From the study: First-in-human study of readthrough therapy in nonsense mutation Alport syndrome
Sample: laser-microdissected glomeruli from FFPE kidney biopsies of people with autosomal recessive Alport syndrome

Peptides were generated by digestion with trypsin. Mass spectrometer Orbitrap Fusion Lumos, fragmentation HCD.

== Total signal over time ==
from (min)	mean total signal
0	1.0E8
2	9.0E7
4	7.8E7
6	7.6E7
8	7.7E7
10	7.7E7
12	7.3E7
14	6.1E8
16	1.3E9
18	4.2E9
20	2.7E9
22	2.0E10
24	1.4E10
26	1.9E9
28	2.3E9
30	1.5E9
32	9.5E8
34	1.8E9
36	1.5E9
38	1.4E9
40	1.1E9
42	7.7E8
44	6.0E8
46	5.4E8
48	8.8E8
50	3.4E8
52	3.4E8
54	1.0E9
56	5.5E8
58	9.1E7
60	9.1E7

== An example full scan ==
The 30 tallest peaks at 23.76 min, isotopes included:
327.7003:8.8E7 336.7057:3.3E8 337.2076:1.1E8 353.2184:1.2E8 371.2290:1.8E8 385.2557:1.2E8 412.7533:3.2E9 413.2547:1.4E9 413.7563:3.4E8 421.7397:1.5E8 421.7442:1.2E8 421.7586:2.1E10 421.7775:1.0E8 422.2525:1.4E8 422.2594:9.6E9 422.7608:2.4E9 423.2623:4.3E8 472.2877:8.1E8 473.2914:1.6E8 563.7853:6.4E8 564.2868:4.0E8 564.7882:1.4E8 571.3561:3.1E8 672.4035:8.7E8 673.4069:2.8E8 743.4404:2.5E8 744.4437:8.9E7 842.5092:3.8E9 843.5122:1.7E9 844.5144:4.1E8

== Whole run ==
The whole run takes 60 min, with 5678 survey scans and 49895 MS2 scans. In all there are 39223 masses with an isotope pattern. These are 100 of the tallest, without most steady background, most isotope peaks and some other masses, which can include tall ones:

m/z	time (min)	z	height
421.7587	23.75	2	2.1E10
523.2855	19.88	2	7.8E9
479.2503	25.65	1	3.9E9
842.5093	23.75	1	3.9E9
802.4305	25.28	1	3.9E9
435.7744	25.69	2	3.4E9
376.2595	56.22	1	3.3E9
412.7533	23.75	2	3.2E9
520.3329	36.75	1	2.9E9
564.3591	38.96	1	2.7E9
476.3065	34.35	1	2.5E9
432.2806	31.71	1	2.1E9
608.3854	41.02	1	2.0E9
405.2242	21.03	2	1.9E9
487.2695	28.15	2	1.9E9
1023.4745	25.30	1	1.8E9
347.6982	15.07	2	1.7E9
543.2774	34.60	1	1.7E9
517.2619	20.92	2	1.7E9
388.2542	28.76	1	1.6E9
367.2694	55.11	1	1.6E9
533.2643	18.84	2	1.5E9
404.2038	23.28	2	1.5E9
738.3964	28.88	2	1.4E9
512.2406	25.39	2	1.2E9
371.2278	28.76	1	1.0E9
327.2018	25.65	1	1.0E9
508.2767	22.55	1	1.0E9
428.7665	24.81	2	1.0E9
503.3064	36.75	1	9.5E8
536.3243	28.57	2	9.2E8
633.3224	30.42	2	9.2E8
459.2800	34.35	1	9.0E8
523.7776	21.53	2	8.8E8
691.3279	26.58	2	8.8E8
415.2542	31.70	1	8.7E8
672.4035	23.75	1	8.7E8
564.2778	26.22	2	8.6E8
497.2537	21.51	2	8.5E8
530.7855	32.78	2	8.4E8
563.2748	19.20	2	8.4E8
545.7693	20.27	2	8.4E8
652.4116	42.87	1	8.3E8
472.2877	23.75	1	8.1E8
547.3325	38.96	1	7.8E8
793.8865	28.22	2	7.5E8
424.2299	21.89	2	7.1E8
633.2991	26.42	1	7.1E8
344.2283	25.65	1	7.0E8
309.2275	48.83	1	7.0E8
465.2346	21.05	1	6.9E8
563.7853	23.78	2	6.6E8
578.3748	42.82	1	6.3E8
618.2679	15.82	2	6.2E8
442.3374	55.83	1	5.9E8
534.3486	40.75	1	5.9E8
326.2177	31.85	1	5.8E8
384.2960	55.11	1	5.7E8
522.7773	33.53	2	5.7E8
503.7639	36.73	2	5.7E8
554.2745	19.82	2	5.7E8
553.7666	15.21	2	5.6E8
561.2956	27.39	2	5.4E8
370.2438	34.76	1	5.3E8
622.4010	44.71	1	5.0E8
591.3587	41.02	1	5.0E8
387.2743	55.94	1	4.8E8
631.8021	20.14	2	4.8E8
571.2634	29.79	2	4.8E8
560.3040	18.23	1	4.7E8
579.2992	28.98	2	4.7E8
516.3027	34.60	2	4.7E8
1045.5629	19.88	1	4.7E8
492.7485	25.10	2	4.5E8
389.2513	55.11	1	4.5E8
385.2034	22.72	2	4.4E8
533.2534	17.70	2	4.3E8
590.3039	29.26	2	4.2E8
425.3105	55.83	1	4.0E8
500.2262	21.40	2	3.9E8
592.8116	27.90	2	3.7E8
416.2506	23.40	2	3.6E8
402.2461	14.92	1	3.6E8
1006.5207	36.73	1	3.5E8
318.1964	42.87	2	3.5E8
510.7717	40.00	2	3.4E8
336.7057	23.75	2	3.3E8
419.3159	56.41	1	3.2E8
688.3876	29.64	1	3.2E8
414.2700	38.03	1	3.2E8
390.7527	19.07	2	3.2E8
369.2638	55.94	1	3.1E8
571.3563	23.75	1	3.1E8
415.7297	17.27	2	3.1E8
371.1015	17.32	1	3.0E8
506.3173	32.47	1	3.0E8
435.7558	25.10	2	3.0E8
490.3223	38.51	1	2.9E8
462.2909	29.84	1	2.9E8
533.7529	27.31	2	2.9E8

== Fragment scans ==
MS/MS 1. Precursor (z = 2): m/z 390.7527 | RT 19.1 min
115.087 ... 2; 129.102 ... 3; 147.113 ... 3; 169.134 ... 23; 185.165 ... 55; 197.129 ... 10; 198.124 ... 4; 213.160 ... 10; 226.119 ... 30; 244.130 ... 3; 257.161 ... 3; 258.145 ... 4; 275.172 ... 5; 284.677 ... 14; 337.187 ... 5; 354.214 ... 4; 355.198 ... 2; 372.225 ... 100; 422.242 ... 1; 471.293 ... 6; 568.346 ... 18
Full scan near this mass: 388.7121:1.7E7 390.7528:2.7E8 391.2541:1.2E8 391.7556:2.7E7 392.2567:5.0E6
Leading candidate: VLPVPQK (99%)
Fragment annotation:
mz,ion
129.102,y1-H2O
147.113,y1
169.134,internal-PV-CO
185.165,a2
197.129,internal-PV
198.124,internal-PQ-CO
213.160,b2
226.119,internal-PQ
257.161,y2-H2O
258.145,y2-NH3
275.172,y2
284.677,y5²⁺
354.214,y3-H2O
355.198,y3-NH3
372.225,y3
422.242,internal-PVPQ
471.293,y4
568.346,y5

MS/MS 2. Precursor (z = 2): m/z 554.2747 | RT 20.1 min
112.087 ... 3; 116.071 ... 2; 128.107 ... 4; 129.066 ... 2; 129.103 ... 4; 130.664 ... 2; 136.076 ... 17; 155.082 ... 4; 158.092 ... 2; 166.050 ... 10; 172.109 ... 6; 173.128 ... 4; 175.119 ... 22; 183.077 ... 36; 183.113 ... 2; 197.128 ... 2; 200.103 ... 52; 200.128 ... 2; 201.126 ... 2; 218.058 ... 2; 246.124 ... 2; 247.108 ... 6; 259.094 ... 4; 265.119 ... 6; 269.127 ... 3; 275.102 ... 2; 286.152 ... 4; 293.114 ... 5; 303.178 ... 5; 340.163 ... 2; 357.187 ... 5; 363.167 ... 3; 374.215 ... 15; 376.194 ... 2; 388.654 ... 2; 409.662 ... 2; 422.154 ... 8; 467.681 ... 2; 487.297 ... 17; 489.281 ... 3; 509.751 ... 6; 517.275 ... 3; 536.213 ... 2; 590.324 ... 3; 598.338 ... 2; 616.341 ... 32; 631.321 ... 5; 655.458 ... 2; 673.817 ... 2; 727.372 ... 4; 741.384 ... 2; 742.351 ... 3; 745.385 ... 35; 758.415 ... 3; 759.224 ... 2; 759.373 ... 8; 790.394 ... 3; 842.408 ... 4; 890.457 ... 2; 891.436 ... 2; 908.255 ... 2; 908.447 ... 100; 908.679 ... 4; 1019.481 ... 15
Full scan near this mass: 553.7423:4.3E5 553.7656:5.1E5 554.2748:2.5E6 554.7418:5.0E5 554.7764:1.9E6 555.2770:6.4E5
Leading candidate: AQYEEIAQR (99%)
Fragment annotation:
mz,ion
112.087,imm R-NH3
136.076,imm Y
158.092,y1-NH3
172.109,a2
175.119,y1
183.077,b2-NH3
200.103,b2
259.094,internal-EE
265.119,internal-YE-CO
275.102,internal-YE-H2O
286.152,y2-NH3
293.114,internal-YE
303.178,y2
357.187,y3-NH3
363.167,b3
374.215,y3
422.154,internal-YEE
487.297,y4
509.751,y8-H2O²⁺
616.341,y5
727.372,y6-H2O
745.385,y6
908.447,y7
1019.481,y8-NH3

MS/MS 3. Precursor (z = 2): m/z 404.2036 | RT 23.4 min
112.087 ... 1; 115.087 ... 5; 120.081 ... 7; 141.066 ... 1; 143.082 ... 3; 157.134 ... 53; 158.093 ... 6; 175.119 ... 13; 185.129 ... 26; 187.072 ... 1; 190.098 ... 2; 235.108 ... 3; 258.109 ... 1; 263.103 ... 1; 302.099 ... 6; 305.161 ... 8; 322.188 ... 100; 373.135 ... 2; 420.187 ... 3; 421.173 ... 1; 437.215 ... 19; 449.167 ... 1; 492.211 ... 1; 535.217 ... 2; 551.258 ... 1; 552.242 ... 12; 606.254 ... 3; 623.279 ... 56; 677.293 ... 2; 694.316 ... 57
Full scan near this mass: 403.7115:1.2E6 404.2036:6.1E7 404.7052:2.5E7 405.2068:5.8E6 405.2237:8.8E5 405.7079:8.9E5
Leading candidate: LAADDFR (99%)
Fragment annotation:
mz,ion
112.087,imm R-NH3
115.087,internal-AA-CO
120.081,imm F
143.082,internal-AA
157.134,a2
158.093,y1-NH3
175.119,y1
185.129,b2
187.072,internal-AD
235.108,internal-DF-CO
258.109,internal-AAD
263.103,internal-DF
302.099,internal-ADD
305.161,y2-NH3
322.188,y2
373.135,internal-AADD
420.187,y3-NH3
437.215,y3
449.167,internal-ADDF
535.217,y4-NH3
552.242,y4
606.254,y5-NH3
623.279,y5
677.293,y6-NH3
694.316,y6

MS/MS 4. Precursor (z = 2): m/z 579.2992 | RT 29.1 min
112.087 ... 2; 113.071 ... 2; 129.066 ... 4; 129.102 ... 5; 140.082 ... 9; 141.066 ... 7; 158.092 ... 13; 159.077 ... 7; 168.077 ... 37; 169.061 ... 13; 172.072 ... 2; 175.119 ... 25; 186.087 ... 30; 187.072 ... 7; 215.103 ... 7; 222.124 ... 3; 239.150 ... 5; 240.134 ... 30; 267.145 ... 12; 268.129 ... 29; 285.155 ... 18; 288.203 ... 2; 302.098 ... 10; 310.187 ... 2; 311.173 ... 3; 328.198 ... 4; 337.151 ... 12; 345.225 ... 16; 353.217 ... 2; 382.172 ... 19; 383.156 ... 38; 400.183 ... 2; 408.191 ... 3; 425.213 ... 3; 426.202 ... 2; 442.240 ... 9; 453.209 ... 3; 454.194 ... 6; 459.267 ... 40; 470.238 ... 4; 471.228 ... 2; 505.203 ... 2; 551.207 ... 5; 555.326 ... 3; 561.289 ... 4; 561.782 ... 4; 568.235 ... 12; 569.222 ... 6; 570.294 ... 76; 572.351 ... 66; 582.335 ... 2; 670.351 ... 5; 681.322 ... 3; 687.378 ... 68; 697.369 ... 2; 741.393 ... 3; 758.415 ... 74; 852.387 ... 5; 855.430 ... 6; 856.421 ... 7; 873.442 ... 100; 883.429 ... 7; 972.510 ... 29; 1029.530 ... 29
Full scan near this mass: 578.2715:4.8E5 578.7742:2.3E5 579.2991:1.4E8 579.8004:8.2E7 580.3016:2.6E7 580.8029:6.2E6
Leading candidate: QGVDADINGLR (99%)
Fragment annotation:
mz,ion
112.087,imm R-NH3
158.092,a2
159.077,internal-DA-CO
168.077,b2-H2O
169.061,b2-NH3
172.072,internal-NG
175.119,y1
186.087,b2
187.072,internal-DA
215.103,internal-VD
267.145,b3-H2O
268.129,b3-NH3
285.155,b3
288.203,y2
302.098,internal-DAD
328.198,y3-NH3
345.225,y3
382.172,b4-H2O
383.156,b4-NH3
400.183,b4
442.240,y4-NH3
453.209,b5-H2O
454.194,b5-NH3
459.267,y4
555.326,y5-NH3
568.235,b6-H2O
569.222,b6-NH3
570.294,precursor-H2O²⁺
572.351,y5
670.351,y6-NH3
681.322,b7-H2O
687.378,y6
741.393,y7-NH3
758.415,y7
852.387,b9-H2O
855.430,y8-H2O
856.421,y8-NH3
873.442,y8
972.510,y9
1029.530,y10

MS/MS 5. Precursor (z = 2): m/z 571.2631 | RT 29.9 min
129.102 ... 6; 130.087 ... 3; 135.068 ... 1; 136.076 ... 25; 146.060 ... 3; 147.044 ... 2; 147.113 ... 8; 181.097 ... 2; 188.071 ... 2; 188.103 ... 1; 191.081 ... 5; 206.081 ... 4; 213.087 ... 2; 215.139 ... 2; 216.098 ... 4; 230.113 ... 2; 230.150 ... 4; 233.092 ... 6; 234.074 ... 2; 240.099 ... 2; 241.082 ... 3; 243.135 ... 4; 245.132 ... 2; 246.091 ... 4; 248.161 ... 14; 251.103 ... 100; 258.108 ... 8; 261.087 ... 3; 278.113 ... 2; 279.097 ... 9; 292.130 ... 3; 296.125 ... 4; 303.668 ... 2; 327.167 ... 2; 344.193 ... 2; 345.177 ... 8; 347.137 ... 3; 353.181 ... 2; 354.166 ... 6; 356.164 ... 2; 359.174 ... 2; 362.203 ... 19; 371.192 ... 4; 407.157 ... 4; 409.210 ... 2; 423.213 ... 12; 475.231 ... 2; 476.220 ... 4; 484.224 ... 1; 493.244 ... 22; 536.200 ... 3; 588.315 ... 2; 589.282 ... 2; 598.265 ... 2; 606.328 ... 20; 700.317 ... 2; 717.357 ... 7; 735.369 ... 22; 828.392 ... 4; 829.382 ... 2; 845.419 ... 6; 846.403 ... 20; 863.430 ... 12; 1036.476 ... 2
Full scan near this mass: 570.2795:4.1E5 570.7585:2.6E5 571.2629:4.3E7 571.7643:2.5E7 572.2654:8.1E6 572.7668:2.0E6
Leading candidate: DYQELMNTK (99%)
Fragment annotation:
mz,ion
129.102,y1-H2O
130.087,y1-NH3
136.076,imm Y
147.113,y1
188.103,internal-NT-CO
215.139,internal-EL-CO
216.098,internal-NT
230.113,internal-QE-CO
230.150,y2-H2O
240.099,internal-QE-H2O
243.135,internal-EL
245.132,internal-LM
246.091,internal-MN
248.161,y2
251.103,a2
258.108,internal-QE
261.087,b2-H2O
279.097,b2
292.130,internal-YQ
303.668,y5²⁺
344.193,y3-H2O
345.177,y3-NH3
347.137,internal-MNT
353.181,internal-QEL-H2O
359.174,internal-LMN
362.203,y3
371.192,internal-QEL
407.157,b3
423.213,y7-H2O²⁺
475.231,y4-H2O
476.220,y4-NH3
493.244,y4
536.200,b4
588.315,y5-H2O
606.328,y5
717.357,y6-H2O
735.369,y6
845.419,y7-H2O
846.403,y7-NH3
863.430,y7

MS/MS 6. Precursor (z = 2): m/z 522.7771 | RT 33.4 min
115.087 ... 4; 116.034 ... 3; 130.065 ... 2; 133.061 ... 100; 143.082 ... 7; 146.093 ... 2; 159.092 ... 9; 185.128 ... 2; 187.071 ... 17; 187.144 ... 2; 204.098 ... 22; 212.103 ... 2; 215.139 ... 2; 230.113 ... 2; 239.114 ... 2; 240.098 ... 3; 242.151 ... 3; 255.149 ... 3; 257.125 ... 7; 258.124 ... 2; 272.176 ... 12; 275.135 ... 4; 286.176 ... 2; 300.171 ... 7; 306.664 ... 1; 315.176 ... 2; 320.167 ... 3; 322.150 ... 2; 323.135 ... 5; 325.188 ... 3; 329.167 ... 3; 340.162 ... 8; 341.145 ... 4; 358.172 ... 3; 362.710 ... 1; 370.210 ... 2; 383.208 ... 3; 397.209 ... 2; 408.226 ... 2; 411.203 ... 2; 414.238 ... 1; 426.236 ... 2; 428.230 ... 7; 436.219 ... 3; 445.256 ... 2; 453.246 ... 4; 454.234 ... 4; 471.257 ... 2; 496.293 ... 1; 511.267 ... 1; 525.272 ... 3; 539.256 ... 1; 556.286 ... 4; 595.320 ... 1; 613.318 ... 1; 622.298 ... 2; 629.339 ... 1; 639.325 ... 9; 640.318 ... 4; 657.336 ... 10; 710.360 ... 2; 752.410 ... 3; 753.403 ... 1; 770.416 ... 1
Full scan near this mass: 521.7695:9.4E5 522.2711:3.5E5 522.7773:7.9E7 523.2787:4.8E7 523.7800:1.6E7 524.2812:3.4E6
Leading candidate: WIQQTIAAN (99%)
Fragment annotation:
mz,ion
115.087,internal-AA-CO
116.034,y1-NH3
133.061,y1
143.082,internal-AA
159.092,imm W
185.128,internal-IA
187.071,y2-NH3
187.144,internal-TI-CO
204.098,y2
212.103,internal-QT-H2O
215.139,internal-TI
230.113,internal-QT
242.151,internal-IQ
257.125,y3-H2O
272.176,a2
275.135,y3
286.176,internal-TIA
300.171,b2
340.162,internal-QQT-H2O
358.172,internal-QQT
370.210,y4-H2O
411.203,b3-NH3
414.238,internal-QTIA
428.230,b3
471.257,y5-H2O
556.286,b4
629.339,a5
639.325,b5-H2O
657.336,b5
752.410,b6-H2O
770.416,b6

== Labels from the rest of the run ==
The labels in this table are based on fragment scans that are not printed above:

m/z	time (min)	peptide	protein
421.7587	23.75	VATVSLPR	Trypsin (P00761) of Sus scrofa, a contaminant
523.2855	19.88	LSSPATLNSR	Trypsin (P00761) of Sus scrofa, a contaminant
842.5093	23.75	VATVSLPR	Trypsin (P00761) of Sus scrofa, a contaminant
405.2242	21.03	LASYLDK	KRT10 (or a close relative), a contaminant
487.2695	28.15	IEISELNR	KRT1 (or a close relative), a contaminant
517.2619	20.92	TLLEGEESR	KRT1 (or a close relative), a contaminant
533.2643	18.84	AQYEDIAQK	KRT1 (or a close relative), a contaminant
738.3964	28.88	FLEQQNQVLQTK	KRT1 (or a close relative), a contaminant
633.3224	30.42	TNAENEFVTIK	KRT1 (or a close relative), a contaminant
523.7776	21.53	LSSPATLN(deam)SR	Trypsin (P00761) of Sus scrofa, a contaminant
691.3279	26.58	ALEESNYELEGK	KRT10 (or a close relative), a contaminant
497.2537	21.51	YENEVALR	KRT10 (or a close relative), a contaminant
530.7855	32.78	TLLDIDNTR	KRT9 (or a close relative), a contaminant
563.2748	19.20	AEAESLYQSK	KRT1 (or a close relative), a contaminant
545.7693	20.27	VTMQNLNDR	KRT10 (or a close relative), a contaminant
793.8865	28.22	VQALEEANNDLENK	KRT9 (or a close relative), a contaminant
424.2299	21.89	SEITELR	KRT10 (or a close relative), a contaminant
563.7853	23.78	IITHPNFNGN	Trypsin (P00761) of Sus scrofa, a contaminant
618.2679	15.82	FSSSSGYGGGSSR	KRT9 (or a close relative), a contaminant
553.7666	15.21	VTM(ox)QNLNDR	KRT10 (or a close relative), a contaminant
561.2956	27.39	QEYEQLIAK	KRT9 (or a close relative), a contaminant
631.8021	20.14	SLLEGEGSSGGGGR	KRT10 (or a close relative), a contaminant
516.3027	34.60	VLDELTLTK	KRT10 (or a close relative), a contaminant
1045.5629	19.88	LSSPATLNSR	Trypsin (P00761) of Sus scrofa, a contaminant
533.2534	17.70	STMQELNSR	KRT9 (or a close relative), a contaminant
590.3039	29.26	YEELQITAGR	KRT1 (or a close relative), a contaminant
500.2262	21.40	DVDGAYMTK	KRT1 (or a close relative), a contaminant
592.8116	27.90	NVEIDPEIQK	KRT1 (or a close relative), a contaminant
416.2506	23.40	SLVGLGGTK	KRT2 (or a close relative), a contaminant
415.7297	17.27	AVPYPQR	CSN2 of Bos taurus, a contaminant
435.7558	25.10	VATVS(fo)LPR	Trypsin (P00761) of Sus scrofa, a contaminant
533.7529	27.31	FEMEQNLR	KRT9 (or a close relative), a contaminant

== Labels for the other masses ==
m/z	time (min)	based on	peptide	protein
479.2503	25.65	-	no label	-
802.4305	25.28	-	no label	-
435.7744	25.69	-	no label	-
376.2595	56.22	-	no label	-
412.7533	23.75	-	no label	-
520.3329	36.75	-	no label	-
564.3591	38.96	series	likely a PEG-type polymer or detergent, one of a series 44.026 Da apart in neutral mass	-
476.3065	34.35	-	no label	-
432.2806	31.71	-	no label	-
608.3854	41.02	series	likely a PEG-type polymer or detergent, one of a series 44.026 Da apart in neutral mass	-
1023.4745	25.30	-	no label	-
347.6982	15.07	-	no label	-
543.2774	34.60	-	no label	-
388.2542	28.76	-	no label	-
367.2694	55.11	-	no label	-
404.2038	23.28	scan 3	LAADDFR	KRT10 (or a close relative), a contaminant
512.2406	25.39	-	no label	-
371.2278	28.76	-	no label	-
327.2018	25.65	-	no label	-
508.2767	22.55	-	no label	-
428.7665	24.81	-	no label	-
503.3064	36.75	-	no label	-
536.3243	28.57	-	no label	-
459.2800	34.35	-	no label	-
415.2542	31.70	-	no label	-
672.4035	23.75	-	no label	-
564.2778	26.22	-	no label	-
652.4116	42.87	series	likely a PEG-type polymer or detergent, one of a series 44.026 Da apart in neutral mass	-
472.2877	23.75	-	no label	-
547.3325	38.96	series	likely a PEG-type polymer or detergent, one of a series 44.026 Da apart in neutral mass	-
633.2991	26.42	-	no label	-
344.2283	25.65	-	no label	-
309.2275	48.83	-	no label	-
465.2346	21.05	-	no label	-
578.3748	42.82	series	likely a PEG-type polymer or detergent, one of a series 44.026 Da apart in neutral mass	-
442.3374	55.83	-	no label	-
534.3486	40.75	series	likely a PEG-type polymer or detergent, one of a series 44.026 Da apart in neutral mass	-
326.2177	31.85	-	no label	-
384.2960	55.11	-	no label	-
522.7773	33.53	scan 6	WIQQTIAAN	Trypsin (P00761) of Sus scrofa, a contaminant
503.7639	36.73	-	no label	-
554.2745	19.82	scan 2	AQYEEIAQR	KRT2 (or a close relative), a contaminant
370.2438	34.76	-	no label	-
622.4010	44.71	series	likely a PEG-type polymer or detergent, one of a series 44.026 Da apart in neutral mass	-
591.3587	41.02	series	likely a PEG-type polymer or detergent, one of a series 44.026 Da apart in neutral mass	-
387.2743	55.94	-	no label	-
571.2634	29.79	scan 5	DYQELMNTK	KRT1 (or a close relative), a contaminant
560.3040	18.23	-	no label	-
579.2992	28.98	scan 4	QGVDADINGLR	KRT9 (or a close relative), a contaminant
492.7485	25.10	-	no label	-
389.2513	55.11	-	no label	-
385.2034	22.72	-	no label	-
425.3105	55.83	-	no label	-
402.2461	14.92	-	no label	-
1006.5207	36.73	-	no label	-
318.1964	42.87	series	likely a PEG-type polymer or detergent, one of a series 44.026 Da apart in neutral mass	-
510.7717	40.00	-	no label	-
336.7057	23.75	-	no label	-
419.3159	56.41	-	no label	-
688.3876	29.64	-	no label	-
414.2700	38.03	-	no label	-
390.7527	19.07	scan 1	VLPVPQK	CSN2 of Bos taurus, a contaminant
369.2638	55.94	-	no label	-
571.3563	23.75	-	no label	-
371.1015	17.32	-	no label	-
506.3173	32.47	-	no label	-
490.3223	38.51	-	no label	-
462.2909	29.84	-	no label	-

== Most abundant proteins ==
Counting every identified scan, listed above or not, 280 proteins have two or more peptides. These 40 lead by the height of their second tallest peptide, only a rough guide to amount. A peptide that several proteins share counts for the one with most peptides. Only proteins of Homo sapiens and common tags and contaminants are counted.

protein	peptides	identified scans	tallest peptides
Trypsin (P00761, Sus scrofa), a common contaminant	25	309	2.1E10 7.8E9 6.6E8
Keratin, type II cytoskeletal 1 (KRT1, P04264), a common contaminant	82	272	1.9E9 1.7E9 1.5E9
Keratin, type I cytoskeletal 10 (KRT10, P13645), a common contaminant	37	178	1.9E9 1.5E9 9.8E8
Keratin, type I cytoskeletal 9 (KRT9, P35527), a common contaminant	43	188	8.4E8 7.5E8 6.2E8
Keratin, type II cytoskeletal 2 epidermal (KRT2, P35908), a common contaminant	49	115	5.7E8 4.6E8 3.6E8
Beta-casein (CSN2, P02666, Bos taurus), a common contaminant	5	12	3.2E8 3.1E8 2.7E7
Keratin, type II cytoskeletal 5 (KRT5, P13647), a common contaminant	28	65	1.4E8 1.3E8 1.0E8
Keratin, type I cytoskeletal 16 (KRT16, P08779), a common contaminant	29	67	1.3E8 1.1E8 8.0E7
Actin, cytoplasmic 1 (ACTB, P60709)	22	48	1.7E8 8.7E7 2.9E7
Keratin, type I cytoskeletal 14 (KRT14, P02533), a common contaminant	17	42	1.5E8 5.6E7 3.0E7
Beta-lactoglobulin (LGB, P02754, Bos taurus), a common contaminant	7	14	6.7E7 4.9E7 2.0E7
Albumin (ALB, P02768)	30	49	8.1E7 3.8E7 2.6E7
Keratin, type II cytoskeletal 6A (KRT6A, P02538), a common contaminant	17	30	3.9E7 3.5E7 3.4E7
Vimentin (VIM, P08670)	27	48	3.8E7 3.2E7 2.4E7
Alpha-S1-casein (CSN1S1, P02662, Bos taurus), a common contaminant	4	6	3.8E7 3.0E7 7.6E6
Histone H3.3 (H3-3A, P84243) (or a close relative)	2	4	4.8E7 2.2E7
Collagen alpha-1(I) chain (COL1A1, P02452)	19	26	3.7E7 2.1E7 1.5E7
Collagen alpha-1(III) chain (COL3A1, P02461)	21	34	2.1E7 2.0E7 1.4E7
Dermcidin (DCD, P81605), a common contaminant	4	6	3.1E7 1.9E7 1.6E6
Histone H4 (H4C1, P62805)	7	14	2.3E7 1.7E7 7.2E6
Collagen alpha-2(I) chain (COL1A2, P08123)	19	31	2.0E7 1.5E7 1.4E7
Keratin, type I cytoskeletal 17 (KRT17, Q04695), a common contaminant	10	15	2.7E7 1.4E7 9.5E6
Alpha-S2-casein (CSN1S2, P02663, Bos taurus), a common contaminant	7	12	1.3E8 1.3E7 1.2E7
Keratin, type II cytoskeletal 6B (KRT6B, P04259), a common contaminant	2	3	1.6E7 1.3E7
Collagen alpha-3(VI) chain (COL6A3, P12111)	43	55	1.2E7 1.1E7 9.3E6
Collagen alpha-1(IV) chain (COL4A1, P02462)	7	17	2.0E7 1.1E7 1.1E7
Annexin A2 (ANXA2, P07355)	11	13	1.3E7 1.0E7 6.9E6
Histone H2B type 1-D (H2BC5, P58876) (or a close relative)	6	12	2.8E7 9.5E6 8.7E6
Desmocollin-1 (DSC1, Q08554), a common contaminant	11	15	1.5E7 8.6E6 5.8E6
Glyceraldehyde-3-phosphate dehydrogenase (GAPDH, P04406)	11	16	8.4E6 8.4E6 7.6E6
Prelamin-A/C (LMNA, P02545)	19	25	1.2E7 7.8E6 5.7E6
Protein S100-A6 (S100A6, P06703)	2	4	1.2E7 7.5E6
Collagen alpha-2(IV) chain (COL4A2, P08572)	12	23	1.2E7 7.2E6 5.5E6
Collagen alpha-1(VI) chain (COL6A1, P12109)	11	12	7.2E6 7.1E6 4.3E6
Complement component C9 (C9, P02748)	4	5	2.6E7 6.9E6 6.3E6
Histone H2A type 1-D (H2AC7, P20671) (or a close relative)	5	6	1.9E7 6.4E6 4.1E6
Alpha-actinin-4 (ACTN4, O43707)	15	18	6.7E6 6.0E6 4.9E6
Kappa-casein (CSN3, P02668, Bos taurus), a common contaminant	3	4	3.1E7 5.9E6 9.4E5
Keratin, type II cytoskeletal 78 (KRT78, Q8N1N4), a common contaminant	5	7	6.1E6 5.8E6 4.3E6
Desmoglein-1 (DSG1, Q02413), a common contaminant	15	20	9.1E6 5.3E6 3.4E6